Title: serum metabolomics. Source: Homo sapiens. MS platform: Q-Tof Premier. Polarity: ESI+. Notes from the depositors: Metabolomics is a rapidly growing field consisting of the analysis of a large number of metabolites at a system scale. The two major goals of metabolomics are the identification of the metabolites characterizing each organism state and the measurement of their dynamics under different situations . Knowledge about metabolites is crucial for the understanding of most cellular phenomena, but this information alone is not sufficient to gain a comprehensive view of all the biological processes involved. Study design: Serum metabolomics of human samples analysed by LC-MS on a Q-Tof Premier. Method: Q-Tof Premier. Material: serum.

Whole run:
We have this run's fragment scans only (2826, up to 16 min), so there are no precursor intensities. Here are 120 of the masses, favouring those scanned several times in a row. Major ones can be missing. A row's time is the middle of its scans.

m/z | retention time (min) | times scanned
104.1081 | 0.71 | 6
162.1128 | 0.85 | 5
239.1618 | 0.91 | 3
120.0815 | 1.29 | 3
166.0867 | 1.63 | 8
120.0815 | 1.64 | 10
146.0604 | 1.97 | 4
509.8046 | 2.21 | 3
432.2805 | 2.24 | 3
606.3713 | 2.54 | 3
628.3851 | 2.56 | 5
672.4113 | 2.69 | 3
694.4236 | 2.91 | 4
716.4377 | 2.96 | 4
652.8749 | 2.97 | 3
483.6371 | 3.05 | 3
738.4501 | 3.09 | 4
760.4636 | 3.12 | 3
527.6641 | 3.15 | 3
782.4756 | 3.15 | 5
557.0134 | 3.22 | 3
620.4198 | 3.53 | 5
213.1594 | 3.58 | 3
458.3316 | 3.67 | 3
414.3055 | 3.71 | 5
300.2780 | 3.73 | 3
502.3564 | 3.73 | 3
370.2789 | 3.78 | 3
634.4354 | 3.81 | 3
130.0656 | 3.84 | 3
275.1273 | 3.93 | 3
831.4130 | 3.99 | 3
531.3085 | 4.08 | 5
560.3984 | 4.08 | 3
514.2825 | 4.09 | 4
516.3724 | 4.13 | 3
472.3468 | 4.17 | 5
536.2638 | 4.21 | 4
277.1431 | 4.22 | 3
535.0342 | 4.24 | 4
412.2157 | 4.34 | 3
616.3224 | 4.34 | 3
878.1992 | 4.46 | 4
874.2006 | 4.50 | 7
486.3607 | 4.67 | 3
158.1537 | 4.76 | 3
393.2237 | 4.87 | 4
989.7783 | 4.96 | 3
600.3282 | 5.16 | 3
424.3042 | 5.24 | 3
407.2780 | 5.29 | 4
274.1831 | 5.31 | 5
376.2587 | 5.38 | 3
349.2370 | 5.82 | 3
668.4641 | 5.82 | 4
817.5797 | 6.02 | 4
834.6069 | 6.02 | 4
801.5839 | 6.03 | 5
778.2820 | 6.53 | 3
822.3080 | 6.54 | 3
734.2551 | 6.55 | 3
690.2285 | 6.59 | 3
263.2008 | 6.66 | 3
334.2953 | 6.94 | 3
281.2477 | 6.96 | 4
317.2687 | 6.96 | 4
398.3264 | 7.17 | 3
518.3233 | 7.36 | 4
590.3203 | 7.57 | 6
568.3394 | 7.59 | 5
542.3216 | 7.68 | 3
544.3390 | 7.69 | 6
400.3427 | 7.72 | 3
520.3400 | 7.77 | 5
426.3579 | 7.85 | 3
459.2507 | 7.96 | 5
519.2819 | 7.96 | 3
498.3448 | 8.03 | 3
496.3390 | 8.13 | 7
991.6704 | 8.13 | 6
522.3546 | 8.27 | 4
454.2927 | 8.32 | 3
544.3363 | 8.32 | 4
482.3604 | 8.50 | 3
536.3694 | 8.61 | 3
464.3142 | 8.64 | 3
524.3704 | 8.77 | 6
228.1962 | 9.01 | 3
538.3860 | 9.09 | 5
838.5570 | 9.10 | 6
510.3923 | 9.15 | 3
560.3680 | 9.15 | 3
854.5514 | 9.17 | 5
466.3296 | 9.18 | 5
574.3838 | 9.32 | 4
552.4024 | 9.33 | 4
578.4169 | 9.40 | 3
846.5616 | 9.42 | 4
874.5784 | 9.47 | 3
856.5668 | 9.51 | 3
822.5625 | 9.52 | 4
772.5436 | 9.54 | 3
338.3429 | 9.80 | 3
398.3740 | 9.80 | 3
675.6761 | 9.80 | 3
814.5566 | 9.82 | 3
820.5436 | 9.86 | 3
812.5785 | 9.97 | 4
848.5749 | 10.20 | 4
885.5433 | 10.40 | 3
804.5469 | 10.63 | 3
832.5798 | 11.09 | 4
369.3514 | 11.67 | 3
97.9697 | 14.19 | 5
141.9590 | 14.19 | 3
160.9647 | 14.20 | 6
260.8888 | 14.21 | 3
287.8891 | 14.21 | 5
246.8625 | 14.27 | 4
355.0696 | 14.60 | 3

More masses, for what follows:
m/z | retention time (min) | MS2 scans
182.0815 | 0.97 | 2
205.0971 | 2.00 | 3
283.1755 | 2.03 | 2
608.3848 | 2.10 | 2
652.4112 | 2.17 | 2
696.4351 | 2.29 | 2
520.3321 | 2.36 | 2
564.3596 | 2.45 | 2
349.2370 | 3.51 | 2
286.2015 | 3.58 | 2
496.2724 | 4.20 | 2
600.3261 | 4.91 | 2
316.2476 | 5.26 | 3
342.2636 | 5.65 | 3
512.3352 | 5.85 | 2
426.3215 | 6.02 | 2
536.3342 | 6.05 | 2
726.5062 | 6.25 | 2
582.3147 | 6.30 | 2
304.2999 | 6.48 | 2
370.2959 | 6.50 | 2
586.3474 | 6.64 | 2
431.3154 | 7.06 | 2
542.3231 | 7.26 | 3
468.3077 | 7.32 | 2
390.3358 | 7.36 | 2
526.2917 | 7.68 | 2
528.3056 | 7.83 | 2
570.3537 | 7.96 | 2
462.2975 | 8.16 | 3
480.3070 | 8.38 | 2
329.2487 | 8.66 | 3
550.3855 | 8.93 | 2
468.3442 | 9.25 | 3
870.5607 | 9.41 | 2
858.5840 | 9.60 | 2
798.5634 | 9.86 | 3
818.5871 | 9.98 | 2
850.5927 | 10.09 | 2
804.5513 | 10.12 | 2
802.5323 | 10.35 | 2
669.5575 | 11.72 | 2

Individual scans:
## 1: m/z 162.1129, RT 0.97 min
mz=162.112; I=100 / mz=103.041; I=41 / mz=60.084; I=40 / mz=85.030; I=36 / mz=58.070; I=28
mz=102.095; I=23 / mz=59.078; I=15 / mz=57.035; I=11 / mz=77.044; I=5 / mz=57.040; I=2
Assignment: [M+H]+ of Carnitine (C7H15NO3); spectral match. C[N+](C)(C)CC(O)CC(=O)[O-]. Class: Organic nitrogen compounds / Organonitrogen compounds.
Peak formulas, by exact mass:
- 57.035 C3H5O+
- 103.041 C4H7O3+ (C3H9N lost)
- 162.112 precursor

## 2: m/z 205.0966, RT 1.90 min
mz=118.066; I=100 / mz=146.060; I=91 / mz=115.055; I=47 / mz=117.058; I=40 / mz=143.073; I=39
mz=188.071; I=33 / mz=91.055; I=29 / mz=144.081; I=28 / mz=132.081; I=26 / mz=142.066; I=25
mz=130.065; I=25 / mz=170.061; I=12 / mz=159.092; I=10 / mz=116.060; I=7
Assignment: [M+H]+, C11H12N2O2, NC(Cc1c[nH]c2ccccc12)C(=O)O, Tryptophan [level 2]. Belongs to Indoles and derivatives.
Peak formulas, by exact mass:
- 91.055 C7H7+
- 115.055 C9H7+ (C2H6N2O2 lost)
- 118.066 C8H8N+ (piece *c1c[nH]c2ccccc12)
- 130.065 C9H8N+ indolylmethyl (quinolinium)
- 132.081 C9H10N+ (piece *Cc1c[nH]c2ccccc12)
- 142.066 C10H8N+ (CH5NO2 lost)
- 144.081 C10H10N+ (CH3NO2 lost)
- 146.060 C9H8NO+ (C2H5NO lost)
- 159.092 C10H11N2+ tryptophan immonium
- 170.061 C11H8NO+ (H2O + NH3 lost)
- 188.071 C11H10NO2+ (NH3 lost)

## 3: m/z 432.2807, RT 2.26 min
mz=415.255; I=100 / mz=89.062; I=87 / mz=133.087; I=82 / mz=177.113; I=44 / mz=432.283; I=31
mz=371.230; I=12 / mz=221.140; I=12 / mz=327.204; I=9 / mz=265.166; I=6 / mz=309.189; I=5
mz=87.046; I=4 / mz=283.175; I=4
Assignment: Likely Nonaethylene glycol, OCCOCCOCCOCCOCCOCCOCCOCCOCCO (C18H38O10, [M+NH4]+). Confidence 0.87. Likely class: Organooxygen compounds.
Peak formulas, by exact mass:
- 133.087 C6H13O3+ (piece *CCOCCOCCO)
- 177.113 C8H17O4+ (piece *CCOCCOCCOCCO)
- 221.140 C10H21O5+ (piece *CCOCCOCCOCCOCCO)
- 327.204 C14H31O8+ (piece *OCCOCCOCCOCCOCCOCCOCCO)
- 371.230 C16H35O9+ (piece *OCCOCCOCCOCCOCCOCCOCCOCCO)
- 415.255 C18H39O10+ (NH3 lost)
- 432.283 precursor
Candidates for C18H38O10 [M+NH4]+, with the chance of each:
- Nonaethylene glycol, OCCOCCOCCOCCOCCOCCOCCOCCOCCO: 0.87
- something else: 0.13

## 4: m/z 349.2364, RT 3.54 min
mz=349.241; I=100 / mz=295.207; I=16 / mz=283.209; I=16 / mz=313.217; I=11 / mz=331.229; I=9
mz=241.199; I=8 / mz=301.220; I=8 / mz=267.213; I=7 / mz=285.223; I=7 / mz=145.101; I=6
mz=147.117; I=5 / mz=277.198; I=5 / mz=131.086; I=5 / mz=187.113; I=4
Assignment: Tentatively Alfadolone, CC12CC(=O)C3C(CCC4CC(O)CCC43C)C1CCC2C(=O)CO (C21H32O4, [M+H]+). Confidence 0.60.
Peak formulas, by exact mass:
- 131.086 C10H11+
- 145.101 C11H13+
- 147.117 C11H15+
- 187.113 C13H15O+
- 267.213 C20H27+
- 277.198 C21H25+
- 283.209 C20H27O+
- 285.223 C20H29O+ (CH2O2 + H2O lost)
- 295.207 C21H27O+ (3 H2O lost)
- 301.220 C20H29O2+ (CH4O2 lost)
- 313.217 C21H29O2+ (2 H2O lost)
- 331.229 C21H31O3+ (H2O lost)
- 349.241 precursor
Candidates for C21H32O4 [M+H]+, with the chance of each:
- Alfadolone, CC12CC(=O)C3C(CCC4CC(O)CCC43C)C1CCC2C(=O)CO: 0.60
- CC(=O)C1(O)CCC2C3CCC4CC(O)CCC4(C)C3C(=O)CC21C: 0.07
- CC12CCCCC1CCC1C2C2CC3(C(O)O2)C(C(=O)CO)CCC13: 0.05
- CC12CCC(O)CC1CCC1C2C(=O)CC2(C)C1CCC(=O)C2(C)O: 0.04
- something else: 0.24

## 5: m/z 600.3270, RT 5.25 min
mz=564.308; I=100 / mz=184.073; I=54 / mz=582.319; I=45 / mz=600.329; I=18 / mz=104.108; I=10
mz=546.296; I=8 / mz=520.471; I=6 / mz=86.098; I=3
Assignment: Likely the lipid PC 22:5;O (C30H50NO9P, [M+H]+). Confidence 0.85.
Peak formulas, by exact mass:
- 104.108 C5H14NO+
- 184.073 C5H15NO4P+
- 564.308 C30H47NO7P+ (2 H2O lost)
- 582.319 C30H49NO8P+ (H2O lost)
- 600.329 precursor

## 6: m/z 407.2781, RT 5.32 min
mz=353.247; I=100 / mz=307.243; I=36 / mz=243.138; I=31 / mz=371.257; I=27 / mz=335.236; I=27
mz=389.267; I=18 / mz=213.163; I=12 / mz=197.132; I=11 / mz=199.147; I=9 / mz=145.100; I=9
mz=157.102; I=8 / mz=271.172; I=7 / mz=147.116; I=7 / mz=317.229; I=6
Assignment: [M+H]+, C24H38O5, CC(CCC(=O)O)C1CCC2C3C(O)CC4CC(O)CCC4(C)C3CC(=O)C12C, 3-alpha-7-beta-12-keto [level 2]. Compound class: Lipids and lipid-like molecules > Steroids and steroid derivatives.
Peak formulas, by exact mass:
- 145.100 C11H13+
- 157.102 C12H13+
- 197.132 C15H17+
- 199.147 C15H19+
- 213.163 C16H21+
- 307.243 C23H31+
- 317.229 C24H29+
- 353.247 C24H33O2+ (3 H2O lost)
- 371.257 C24H35O3+ (2 H2O lost)
- 389.267 C24H37O4+ (H2O lost)

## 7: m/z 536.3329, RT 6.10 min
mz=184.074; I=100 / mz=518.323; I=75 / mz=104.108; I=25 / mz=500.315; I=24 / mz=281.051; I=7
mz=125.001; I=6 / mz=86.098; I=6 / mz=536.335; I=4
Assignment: A weak lead: LPC 18:2;O, C26H50NO8P, [M+H]+. Confidence 0.92.
Peak formulas, by exact mass:
- 86.098 C5H12N+
- 104.108 C5H14NO+
- 125.001 C2H6O4P+
- 184.074 C5H15NO4P+
- 500.315 C26H47NO6P+ (2 H2O lost)
- 518.323 C26H49NO7P+ (H2O lost)
- 536.335 precursor

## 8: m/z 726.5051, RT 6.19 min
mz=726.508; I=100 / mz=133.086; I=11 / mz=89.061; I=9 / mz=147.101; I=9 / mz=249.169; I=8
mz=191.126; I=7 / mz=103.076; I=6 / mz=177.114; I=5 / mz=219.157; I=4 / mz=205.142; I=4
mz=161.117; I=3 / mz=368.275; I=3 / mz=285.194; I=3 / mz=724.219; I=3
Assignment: A weak lead: PC 32:4, C40H72NO8P, [M+H]+. Confidence 0.56.
Peak formulas, by exact mass:
- 103.076 C5H11O2+
- 147.101 C7H15O3+
- 161.117 C8H17O3+
- 249.169 C12H25O5+
- 726.508 precursor

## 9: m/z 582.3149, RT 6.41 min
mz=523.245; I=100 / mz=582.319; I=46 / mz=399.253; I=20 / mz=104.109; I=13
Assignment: Likely the lipid PC 20:3 (C28H50NO8P, [M+Na]+). Confidence 0.85.
Peak formulas, by exact mass:
- 104.109 C5H14NO+
- 523.245 C25H41NaO8P+ (C3H9N lost)
- 582.319 precursor

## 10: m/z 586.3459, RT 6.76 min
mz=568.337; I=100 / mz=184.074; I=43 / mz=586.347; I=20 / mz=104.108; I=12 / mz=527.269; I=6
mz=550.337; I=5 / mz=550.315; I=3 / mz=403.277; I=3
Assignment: Likely the lipid PC 20:1 (C28H54NO8P, [M+Na]+). Another ion of the same compound would help confirm this. Confidence 0.84.
Peak formulas, by exact mass:
- 104.108 C5H14NO+
- 568.337 C28H52NNaO7P+ (H2O lost)
- 586.347 precursor

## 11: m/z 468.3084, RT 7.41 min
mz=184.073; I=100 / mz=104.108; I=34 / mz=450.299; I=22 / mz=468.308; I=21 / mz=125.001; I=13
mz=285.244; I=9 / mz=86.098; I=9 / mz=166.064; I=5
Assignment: Lipid: LPC 14:0 (C22H46NO7P, [M+H]+). Branching and the place of the chain on the backbone are not determined.
Peak formulas, by exact mass:
- 86.098 C5H12N+
- 104.108 C5H14NO+
- 125.001 C2H6O4P+
- 166.064 C5H13NO3P+
- 184.073 C5H15NO4P+
- 285.244 C17H33O3+
- 450.299 C22H45NO6P+ (H2O lost)
- 468.308 precursor

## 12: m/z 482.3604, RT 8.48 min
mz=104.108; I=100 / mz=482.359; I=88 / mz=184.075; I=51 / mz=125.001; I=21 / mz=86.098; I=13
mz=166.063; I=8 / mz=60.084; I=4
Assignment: LPC O-16:0, C24H52NO6P, [M+H]+ (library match). (ether lysophosphatidylcholine).
Peak formulas, by exact mass:
- 104.108 C5H14NO+
- 125.001 C2H6O4P+
- 166.063 C5H13NO3P+
- 184.075 C5H15NO4P+
- 482.359 precursor

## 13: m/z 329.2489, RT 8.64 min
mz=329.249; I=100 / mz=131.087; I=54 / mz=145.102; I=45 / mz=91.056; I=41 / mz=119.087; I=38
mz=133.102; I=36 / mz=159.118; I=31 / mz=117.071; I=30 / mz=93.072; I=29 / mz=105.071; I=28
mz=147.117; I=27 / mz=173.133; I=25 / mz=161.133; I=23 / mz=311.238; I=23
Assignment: C22H32O2, seen as [M+H]+: FA 22:6. Compound class: fatty acid.
Peak formulas, by exact mass:
- 93.072 C7H9+
- 105.071 C8H9+
- 117.071 C9H9+
- 119.087 C9H11+
- 131.087 C10H11+
- 133.102 C10H13+
- 145.102 C11H13+
- 147.117 C11H15+
- 159.118 C12H15+
- 161.133 C12H17+
- 173.133 C13H17+
- 311.238 C22H31O+ (H2O lost)
- 329.249 precursor

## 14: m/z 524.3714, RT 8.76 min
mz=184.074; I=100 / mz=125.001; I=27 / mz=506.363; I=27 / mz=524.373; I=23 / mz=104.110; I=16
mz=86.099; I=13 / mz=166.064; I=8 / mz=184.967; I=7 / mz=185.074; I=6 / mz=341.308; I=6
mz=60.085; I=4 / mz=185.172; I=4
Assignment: Lipid LPC 18:0 (C26H54NO7P, [M+H]+), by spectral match. Belongs to lysophosphatidylcholine.
Peak formulas, by exact mass:
- 125.001 C2H6O4P+
- 166.064 C5H13NO3P+
- 184.074 C5H15NO4P+
- 341.308 C21H41O3+
- 506.363 C26H53NO6P+ (H2O lost)
- 524.373 precursor

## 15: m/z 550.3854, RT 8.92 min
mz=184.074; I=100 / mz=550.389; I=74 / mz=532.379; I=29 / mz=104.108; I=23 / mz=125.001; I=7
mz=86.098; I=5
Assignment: LPC 20:1, C28H56NO7P, [M+H]+; lysophosphatidylcholine by its class-specific fragments. The chain is known only by its carbons and double bonds.
Peak formulas, by exact mass:
- 86.098 C5H12N+
- 104.108 C5H14NO+
- 125.001 C2H6O4P+
- 184.074 C5H15NO4P+
- 532.379 C28H55NO6P+ (H2O lost)
- 550.389 precursor

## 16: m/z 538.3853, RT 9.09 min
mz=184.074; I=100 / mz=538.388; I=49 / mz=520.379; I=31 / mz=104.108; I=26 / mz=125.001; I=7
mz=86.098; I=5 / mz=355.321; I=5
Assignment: Level 3: LPC 19:0 | C27H56NO7P | [M+H]+.
Peak formulas, by exact mass:
- 104.108 C5H14NO+
- 125.001 C2H6O4P+
- 184.074 C5H15NO4P+
- 355.321 C22H43O3+
- 520.379 C27H55NO6P+ (H2O lost)
- 538.388 precursor

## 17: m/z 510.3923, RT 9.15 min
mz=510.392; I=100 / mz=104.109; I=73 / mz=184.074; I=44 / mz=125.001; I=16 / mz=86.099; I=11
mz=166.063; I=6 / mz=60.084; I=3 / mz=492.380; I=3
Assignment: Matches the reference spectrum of LPC O-18:0: C26H56NO6P, ion [M+H]+. (ether lysophosphatidylcholine).
Peak formulas, by exact mass:
- 104.109 C5H14NO+
- 125.001 C2H6O4P+
- 166.063 C5H13NO3P+
- 184.074 C5H15NO4P+
- 510.392 precursor

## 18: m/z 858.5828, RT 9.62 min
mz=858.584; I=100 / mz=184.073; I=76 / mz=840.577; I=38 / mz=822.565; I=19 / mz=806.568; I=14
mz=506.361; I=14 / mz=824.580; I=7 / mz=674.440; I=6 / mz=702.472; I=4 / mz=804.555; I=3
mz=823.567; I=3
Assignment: [M+H]+ of C46H84NO11P; a weak lead is CCCCCCCCCCCCCCCCCC(=O)OCC(COP(=O)([O-])OCC[N+](C)(C)C)OC(=O)CCCC=CCC1C(O)CC(=O)C1C=CC(O)CCCCC or something close to it. Confidence 0.50.
Peak formulas, by exact mass:
- 184.073 C5H15NO4P+
- 506.361 C26H53NO6P+
- 674.440 C35H65NO9P+
- 702.472 C37H69NO9P+
- 804.555 C46H79NO8P+ (3 H2O lost)
- 822.565 C46H81NO9P+ (2 H2O lost)
- 840.577 C46H83NO10P+ (H2O lost)
- 858.584 precursor

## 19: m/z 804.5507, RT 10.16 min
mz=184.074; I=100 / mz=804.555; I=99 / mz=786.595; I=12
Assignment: Fragments are those of a phosphatidylcholine. Mass fits PC 38:7, C46H78NO8P, as [M+H]+. Only the total of carbons and double bonds is known.
Peak formulas, by exact mass:
- 184.074 C5H15NO4P+
- 804.555 precursor

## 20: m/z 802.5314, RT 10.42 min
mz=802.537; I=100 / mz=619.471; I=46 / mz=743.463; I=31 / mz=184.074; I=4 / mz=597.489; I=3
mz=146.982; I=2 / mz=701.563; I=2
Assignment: Likely the lipid PC 36:5 (C44H78NO8P, [M+Na]+). Confidence 0.86.
Peak formulas, by exact mass:
- 146.982 C2H5NaO4P+
- 743.463 C41H69NaO8P+ (C3H9N lost)
- 802.537 precursor

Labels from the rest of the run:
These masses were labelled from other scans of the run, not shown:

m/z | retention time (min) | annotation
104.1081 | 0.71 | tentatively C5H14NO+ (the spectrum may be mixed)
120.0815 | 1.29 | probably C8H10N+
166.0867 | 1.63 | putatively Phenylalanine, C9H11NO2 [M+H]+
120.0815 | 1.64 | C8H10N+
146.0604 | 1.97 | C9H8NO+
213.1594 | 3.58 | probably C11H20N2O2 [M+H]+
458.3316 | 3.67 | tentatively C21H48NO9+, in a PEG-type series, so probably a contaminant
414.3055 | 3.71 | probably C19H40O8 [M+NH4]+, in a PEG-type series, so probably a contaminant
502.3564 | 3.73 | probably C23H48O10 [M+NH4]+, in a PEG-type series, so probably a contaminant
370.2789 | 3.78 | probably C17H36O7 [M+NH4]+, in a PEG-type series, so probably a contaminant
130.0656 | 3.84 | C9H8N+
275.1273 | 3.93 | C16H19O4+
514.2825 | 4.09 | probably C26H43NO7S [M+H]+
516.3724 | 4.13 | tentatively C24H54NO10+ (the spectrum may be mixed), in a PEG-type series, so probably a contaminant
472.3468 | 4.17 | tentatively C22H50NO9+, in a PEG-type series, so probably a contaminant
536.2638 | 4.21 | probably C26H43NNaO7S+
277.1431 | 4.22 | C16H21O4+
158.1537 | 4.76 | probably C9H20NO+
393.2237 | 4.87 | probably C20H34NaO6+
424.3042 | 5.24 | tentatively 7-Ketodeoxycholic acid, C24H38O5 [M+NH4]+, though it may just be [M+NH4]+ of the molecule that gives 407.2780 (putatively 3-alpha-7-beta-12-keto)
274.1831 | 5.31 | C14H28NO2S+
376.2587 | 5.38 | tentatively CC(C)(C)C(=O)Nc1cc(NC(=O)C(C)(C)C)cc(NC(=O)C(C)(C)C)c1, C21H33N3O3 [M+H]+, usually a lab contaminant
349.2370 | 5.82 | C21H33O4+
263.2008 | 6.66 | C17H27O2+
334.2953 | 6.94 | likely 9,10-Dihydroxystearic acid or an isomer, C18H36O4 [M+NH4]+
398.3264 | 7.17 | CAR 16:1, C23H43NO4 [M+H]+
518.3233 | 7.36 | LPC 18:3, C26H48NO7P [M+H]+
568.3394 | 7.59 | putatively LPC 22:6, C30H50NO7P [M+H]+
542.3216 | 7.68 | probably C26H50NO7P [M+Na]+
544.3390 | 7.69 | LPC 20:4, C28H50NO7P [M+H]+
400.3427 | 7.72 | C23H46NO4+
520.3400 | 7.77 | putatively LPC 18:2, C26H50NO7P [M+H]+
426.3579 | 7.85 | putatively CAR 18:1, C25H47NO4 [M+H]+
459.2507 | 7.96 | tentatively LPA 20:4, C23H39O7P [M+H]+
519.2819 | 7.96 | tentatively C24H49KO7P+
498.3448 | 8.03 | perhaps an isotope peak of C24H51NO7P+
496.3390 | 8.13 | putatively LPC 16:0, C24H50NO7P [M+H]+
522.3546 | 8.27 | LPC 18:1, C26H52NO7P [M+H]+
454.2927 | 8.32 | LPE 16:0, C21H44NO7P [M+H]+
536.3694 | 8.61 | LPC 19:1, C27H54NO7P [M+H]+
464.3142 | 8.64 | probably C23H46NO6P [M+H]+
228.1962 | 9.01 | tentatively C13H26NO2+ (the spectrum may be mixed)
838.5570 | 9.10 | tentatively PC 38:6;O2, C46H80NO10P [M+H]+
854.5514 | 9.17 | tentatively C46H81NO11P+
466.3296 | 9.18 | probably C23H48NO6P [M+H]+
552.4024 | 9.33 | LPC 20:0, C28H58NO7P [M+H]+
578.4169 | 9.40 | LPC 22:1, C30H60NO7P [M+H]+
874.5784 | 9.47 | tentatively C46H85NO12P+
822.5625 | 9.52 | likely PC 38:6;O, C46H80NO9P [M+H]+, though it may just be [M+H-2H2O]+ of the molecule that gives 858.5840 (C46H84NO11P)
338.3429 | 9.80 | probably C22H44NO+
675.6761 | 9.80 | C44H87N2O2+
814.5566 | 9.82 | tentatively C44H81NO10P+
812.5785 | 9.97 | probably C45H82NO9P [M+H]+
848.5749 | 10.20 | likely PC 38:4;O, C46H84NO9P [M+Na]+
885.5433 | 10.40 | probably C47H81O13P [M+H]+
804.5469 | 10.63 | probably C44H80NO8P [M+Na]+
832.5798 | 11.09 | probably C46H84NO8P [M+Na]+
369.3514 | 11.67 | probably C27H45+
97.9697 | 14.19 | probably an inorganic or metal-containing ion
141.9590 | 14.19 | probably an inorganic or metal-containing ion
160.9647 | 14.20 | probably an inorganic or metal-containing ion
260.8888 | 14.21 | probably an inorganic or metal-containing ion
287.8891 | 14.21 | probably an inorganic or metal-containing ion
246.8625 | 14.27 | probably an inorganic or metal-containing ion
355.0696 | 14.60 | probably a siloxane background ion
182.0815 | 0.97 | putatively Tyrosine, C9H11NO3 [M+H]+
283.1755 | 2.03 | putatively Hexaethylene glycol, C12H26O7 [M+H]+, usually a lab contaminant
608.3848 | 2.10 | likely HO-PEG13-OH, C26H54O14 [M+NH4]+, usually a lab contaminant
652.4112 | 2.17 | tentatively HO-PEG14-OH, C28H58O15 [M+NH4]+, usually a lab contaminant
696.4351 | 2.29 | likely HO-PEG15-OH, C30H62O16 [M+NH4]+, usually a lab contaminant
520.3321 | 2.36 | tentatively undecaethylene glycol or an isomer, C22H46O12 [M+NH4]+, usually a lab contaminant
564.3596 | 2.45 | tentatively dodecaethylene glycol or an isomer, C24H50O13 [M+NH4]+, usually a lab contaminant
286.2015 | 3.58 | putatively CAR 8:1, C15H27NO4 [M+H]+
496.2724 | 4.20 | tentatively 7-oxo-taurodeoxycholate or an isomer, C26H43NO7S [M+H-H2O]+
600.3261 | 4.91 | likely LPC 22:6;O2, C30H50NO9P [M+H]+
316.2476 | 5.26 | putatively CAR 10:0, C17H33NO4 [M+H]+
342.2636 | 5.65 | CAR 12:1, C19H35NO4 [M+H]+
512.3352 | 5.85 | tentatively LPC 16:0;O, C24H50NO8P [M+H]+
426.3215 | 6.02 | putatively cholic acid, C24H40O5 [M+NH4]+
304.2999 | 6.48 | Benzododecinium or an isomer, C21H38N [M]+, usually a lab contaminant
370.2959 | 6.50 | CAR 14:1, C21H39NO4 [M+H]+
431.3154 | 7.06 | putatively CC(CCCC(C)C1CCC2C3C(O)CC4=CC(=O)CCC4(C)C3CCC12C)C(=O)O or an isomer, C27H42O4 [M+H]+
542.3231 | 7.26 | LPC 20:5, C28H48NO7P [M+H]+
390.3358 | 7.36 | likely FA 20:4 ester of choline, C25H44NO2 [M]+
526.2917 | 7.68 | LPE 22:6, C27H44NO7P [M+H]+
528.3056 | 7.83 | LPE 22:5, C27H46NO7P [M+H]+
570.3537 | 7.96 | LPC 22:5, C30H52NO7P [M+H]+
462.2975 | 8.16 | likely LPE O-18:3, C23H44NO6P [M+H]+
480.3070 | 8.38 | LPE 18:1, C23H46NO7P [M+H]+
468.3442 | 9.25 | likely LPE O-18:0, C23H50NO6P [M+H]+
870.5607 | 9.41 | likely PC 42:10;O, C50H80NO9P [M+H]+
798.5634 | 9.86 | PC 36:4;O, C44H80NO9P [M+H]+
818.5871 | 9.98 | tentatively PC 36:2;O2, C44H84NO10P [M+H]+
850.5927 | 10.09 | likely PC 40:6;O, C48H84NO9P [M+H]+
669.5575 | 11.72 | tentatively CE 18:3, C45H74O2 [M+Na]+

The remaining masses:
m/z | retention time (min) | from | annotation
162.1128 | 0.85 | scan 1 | putatively Carnitine, C7H15NO3 [M+H]+
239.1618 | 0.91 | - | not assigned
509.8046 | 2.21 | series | likely an ethoxylated polymer, one of a series 44.026 Da apart in neutral mass
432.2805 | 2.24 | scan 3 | likely Nonaethylene glycol, C18H38O10 [M+NH4]+, usually a lab contaminant
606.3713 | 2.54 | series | likely an ethoxylated polymer, one of a series 44.026 Da apart in neutral mass
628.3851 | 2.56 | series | likely an ethoxylated polymer, one of a series 44.026 Da apart in neutral mass
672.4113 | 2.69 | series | likely an ethoxylated polymer, one of a series 44.026 Da apart in neutral mass
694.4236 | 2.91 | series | likely an ethoxylated polymer, one of a series 44.026 Da apart in neutral mass
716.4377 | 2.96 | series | likely an ethoxylated polymer, one of a series 44.026 Da apart in neutral mass
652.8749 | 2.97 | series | likely an ethoxylated polymer, one of a series 44.026 Da apart in neutral mass
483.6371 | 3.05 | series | likely an ethoxylated polymer, one of a series 44.026 Da apart in neutral mass
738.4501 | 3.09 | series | likely an ethoxylated polymer, one of a series 44.026 Da apart in neutral mass
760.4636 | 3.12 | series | likely an ethoxylated polymer, one of a series 44.026 Da apart in neutral mass
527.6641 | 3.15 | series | likely an ethoxylated polymer, one of a series 44.026 Da apart in neutral mass
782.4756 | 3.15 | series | likely an ethoxylated polymer, one of a series 44.026 Da apart in neutral mass
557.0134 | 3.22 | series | likely an ethoxylated polymer, one of a series 44.026 Da apart in neutral mass
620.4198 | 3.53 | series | likely an ethoxylated polymer, one of a series 44.026 Da apart in neutral mass
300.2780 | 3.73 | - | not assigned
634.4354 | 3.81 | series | likely an ethoxylated polymer, one of a series 44.026 Da apart in neutral mass
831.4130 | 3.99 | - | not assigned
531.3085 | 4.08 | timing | probably [M+NH4]+ of the molecule that gives 514.2825 (C26H43NO7S)
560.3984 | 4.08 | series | likely an ethoxylated polymer, one of a series 44.026 Da apart in neutral mass
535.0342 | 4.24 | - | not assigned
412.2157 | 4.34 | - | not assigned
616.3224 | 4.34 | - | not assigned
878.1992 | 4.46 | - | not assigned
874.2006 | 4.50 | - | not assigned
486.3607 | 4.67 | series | likely an ethoxylated polymer, one of a series 44.026 Da apart in neutral mass
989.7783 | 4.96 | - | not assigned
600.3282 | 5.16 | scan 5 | likely PC 22:5;O, C30H50NO9P [M+H]+
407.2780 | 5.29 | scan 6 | putatively 3-alpha-7-beta-12-keto, C24H38O5 [M+H]+
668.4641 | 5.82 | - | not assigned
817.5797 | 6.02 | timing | probably [2M+H]+ of the molecule that gives 426.3215 (putatively cholic acid)
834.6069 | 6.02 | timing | probably [2M+NH4]+ of the molecule that gives 426.3215 (putatively cholic acid)
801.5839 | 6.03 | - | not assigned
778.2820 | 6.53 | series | likely an ethoxylated polymer, one of a series 44.026 Da apart in neutral mass
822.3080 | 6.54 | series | likely an ethoxylated polymer, one of a series 44.026 Da apart in neutral mass
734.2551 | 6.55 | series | likely an ethoxylated polymer, one of a series 44.026 Da apart in neutral mass
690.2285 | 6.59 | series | likely an ethoxylated polymer, one of a series 44.026 Da apart in neutral mass
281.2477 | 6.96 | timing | probably [M+H-2H2O]+ of the molecule that gives 334.2953 (likely 9,10-Dihydroxystearic acid or an isomer)
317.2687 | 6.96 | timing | probably [M+H]+ of the molecule that gives 334.2953 (likely 9,10-Dihydroxystearic acid or an isomer)
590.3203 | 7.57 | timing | probably [M+Na]+ of the molecule that gives 568.3394 (putatively LPC 22:6)
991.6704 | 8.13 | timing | probably [2M+H]+ of the molecule that gives 496.3390 (putatively LPC 16:0)
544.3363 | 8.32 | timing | probably [M+Na]+ of the molecule that gives 522.3546 (LPC 18:1)
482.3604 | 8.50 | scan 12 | putatively LPC O-16:0, C24H52NO6P [M+H]+
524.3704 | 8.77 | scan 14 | putatively LPC 18:0, C26H54NO7P [M+H]+
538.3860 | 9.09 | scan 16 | LPC 19:0, C27H56NO7P [M+H]+
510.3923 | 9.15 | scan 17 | putatively LPC O-18:0, C26H56NO6P [M+H]+
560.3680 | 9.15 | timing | probably [M+Na]+ of the molecule that gives 538.3860 (LPC 19:0)
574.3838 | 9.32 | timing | probably [M+Na]+ of the molecule that gives 552.4024 (LPC 20:0)
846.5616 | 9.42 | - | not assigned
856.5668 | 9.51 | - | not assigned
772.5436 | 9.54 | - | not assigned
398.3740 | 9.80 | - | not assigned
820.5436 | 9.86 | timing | probably [M+Na]+ of the molecule that gives 798.5634 (PC 36:4;O)
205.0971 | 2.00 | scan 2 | putatively Tryptophan, C11H12N2O2 [M+H]+
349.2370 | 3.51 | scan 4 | tentatively Alfadolone, C21H32O4 [M+H]+
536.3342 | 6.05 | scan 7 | tentatively LPC 18:2;O, C26H50NO8P [M+H]+
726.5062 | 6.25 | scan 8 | tentatively PC 32:4, C40H72NO8P [M+H]+
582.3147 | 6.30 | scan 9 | likely PC 20:3, C28H50NO8P [M+Na]+
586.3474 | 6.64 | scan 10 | likely PC 20:1, C28H54NO8P [M+Na]+
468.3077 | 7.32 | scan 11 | LPC 14:0, C22H46NO7P [M+H]+
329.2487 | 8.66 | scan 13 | putatively FA 22:6, C22H32O2 [M+H]+
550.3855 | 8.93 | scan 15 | LPC 20:1, C28H56NO7P [M+H]+
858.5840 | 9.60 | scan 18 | tentatively CCCCCCCCCCCCCCCCCC(=O)OCC(COP(=O)([O-])OCC[N+](C)(C)C)OC(=O)CCCC=CCC1C(O)CC(=O)C1C=CC(O)CCCCC or an isomer, C46H84NO11P [M+H]+
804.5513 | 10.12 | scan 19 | PC 38:7, C46H78NO8P [M+H]+
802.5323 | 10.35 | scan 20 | likely PC 36:5, C44H78NO8P [M+Na]+

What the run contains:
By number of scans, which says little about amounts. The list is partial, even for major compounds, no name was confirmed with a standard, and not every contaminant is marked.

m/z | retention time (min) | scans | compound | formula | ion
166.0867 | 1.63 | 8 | putatively Phenylalanine | C9H11NO2 | [M+H]+
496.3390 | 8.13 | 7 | putatively LPC 16:0 | C24H50NO7P | [M+H]+
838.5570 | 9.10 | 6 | tentatively PC 38:6;O2 | C46H80NO10P | [M+H]+
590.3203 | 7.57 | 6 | putatively LPC 22:6 | C30H50NO7P | probably [M+Na]+
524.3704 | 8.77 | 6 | putatively LPC 18:0 | C26H54NO7P | [M+H]+
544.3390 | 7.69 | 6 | LPC 20:4 | C28H50NO7P | [M+H]+
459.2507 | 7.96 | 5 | tentatively LPA 20:4 | C23H39O7P | [M+H]+
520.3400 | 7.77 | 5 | putatively LPC 18:2 | C26H50NO7P | [M+H]+
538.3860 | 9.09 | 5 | LPC 19:0 | C27H56NO7P | [M+H]+
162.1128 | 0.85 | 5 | putatively Carnitine | C7H15NO3 | [M+H]+
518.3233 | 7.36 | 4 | LPC 18:3 | C26H48NO7P | [M+H]+
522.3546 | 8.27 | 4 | LPC 18:1 | C26H52NO7P | [M+H]+
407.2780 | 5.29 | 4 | putatively 3-alpha-7-beta-12-keto | C24H38O5 | [M+H]+
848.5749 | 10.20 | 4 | likely PC 38:4;O | C46H84NO9P | [M+Na]+
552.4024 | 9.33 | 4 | LPC 20:0 | C28H58NO7P | [M+H]+
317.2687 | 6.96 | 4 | likely 9,10-Dihydroxystearic acid or an isomer | C18H36O4 | probably [M+H]+
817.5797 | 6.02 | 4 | putatively cholic acid | C24H40O5 | probably [2M+H]+
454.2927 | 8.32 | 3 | LPE 16:0 | C21H44NO7P | [M+H]+
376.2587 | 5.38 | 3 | tentatively CC(C)(C)C(=O)Nc1cc(NC(=O)C(C)(C)C)cc(NC(=O)C(C)(C)C)c1, usually a lab contaminant | C21H33N3O3 | [M+H]+
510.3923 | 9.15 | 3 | putatively LPC O-18:0 | C26H56NO6P | [M+H]+
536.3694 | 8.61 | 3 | LPC 19:1 | C27H54NO7P | [M+H]+
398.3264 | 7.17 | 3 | CAR 16:1 | C23H43NO4 | [M+H]+
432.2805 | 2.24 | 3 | likely Nonaethylene glycol, usually a lab contaminant | C18H38O10 | [M+NH4]+
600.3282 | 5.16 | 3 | likely PC 22:5;O | C30H50NO9P | [M+H]+
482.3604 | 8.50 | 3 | putatively LPC O-16:0 | C24H52NO6P | [M+H]+
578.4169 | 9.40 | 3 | LPC 22:1 | C30H60NO7P | [M+H]+
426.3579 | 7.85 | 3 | putatively CAR 18:1 | C25H47NO4 | [M+H]+
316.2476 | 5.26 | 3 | putatively CAR 10:0 | C17H33NO4 | [M+H]+
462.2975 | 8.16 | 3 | likely LPE O-18:3 | C23H44NO6P | [M+H]+
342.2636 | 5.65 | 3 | CAR 12:1 | C19H35NO4 | [M+H]+
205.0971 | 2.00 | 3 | putatively Tryptophan | C11H12N2O2 | [M+H]+
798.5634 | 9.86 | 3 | PC 36:4;O | C44H80NO9P | [M+H]+
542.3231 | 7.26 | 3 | LPC 20:5 | C28H48NO7P | [M+H]+
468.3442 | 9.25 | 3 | likely LPE O-18:0 | C23H50NO6P | [M+H]+
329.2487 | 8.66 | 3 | putatively FA 22:6 | C22H32O2 | [M+H]+
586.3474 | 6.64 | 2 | likely PC 20:1 | C28H54NO8P | [M+Na]+
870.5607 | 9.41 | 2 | likely PC 42:10;O | C50H80NO9P | [M+H]+
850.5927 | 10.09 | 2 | likely PC 40:6;O | C48H84NO9P | [M+H]+
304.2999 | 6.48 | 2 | Benzododecinium or an isomer, usually a lab contaminant | C21H38N | [M]+
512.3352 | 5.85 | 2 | tentatively LPC 16:0;O | C24H50NO8P | [M+H]+
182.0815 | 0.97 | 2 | putatively Tyrosine | C9H11NO3 | [M+H]+
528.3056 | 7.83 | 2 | LPE 22:5 | C27H46NO7P | [M+H]+
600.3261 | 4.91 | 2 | likely LPC 22:6;O2 | C30H50NO9P | [M+H]+
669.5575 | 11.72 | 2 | tentatively CE 18:3 | C45H74O2 | [M+Na]+
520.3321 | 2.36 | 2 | tentatively undecaethylene glycol or an isomer, usually a lab contaminant | C22H46O12 | [M+NH4]+
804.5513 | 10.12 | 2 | PC 38:7 | C46H78NO8P | [M+H]+
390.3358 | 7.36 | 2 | likely FA 20:4 ester of choline | C25H44NO2 | [M]+
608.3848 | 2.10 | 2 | likely HO-PEG13-OH, usually a lab contaminant | C26H54O14 | [M+NH4]+
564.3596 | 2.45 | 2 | tentatively dodecaethylene glycol or an isomer, usually a lab contaminant | C24H50O13 | [M+NH4]+
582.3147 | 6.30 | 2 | likely PC 20:3 | C28H50NO8P | [M+Na]+
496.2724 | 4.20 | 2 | tentatively 7-oxo-taurodeoxycholate or an isomer | C26H43NO7S | [M+H-H2O]+
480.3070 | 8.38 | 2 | LPE 18:1 | C23H46NO7P | [M+H]+
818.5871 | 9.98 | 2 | tentatively PC 36:2;O2 | C44H84NO10P | [M+H]+
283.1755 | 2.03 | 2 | putatively Hexaethylene glycol, usually a lab contaminant | C12H26O7 | [M+H]+
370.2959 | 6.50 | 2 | CAR 14:1 | C21H39NO4 | [M+H]+
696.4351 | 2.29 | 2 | likely HO-PEG15-OH, usually a lab contaminant | C30H62O16 | [M+NH4]+
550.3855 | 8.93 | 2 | LPC 20:1 | C28H56NO7P | [M+H]+
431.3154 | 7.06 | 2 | putatively CC(CCCC(C)C1CCC2C3C(O)CC4=CC(=O)CCC4(C)C3CCC12C)C(=O)O or an isomer | C27H42O4 | [M+H]+
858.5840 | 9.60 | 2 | tentatively CCCCCCCCCCCCCCCCCC(=O)OCC(COP(=O)([O-])OCC[N+](C)(C)C)OC(=O)CCCC=CCC1C(O)CC(=O)C1C=CC(O)CCCCC or an isomer | C46H84NO11P | [M+H]+
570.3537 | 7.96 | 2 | LPC 22:5 | C30H52NO7P | [M+H]+
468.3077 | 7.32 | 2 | LPC 14:0 | C22H46NO7P | [M+H]+
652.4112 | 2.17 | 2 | tentatively HO-PEG14-OH, usually a lab contaminant | C28H58O15 | [M+NH4]+
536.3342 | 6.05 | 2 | tentatively LPC 18:2;O | C26H50NO8P | [M+H]+
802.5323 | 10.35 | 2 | likely PC 36:5 | C44H78NO8P | [M+Na]+
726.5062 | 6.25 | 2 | tentatively PC 32:4 | C40H72NO8P | [M+H]+
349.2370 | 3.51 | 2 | tentatively Alfadolone | C21H32O4 | [M+H]+
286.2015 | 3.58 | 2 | putatively CAR 8:1 | C15H27NO4 | [M+H]+
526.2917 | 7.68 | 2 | LPE 22:6 | C27H44NO7P | [M+H]+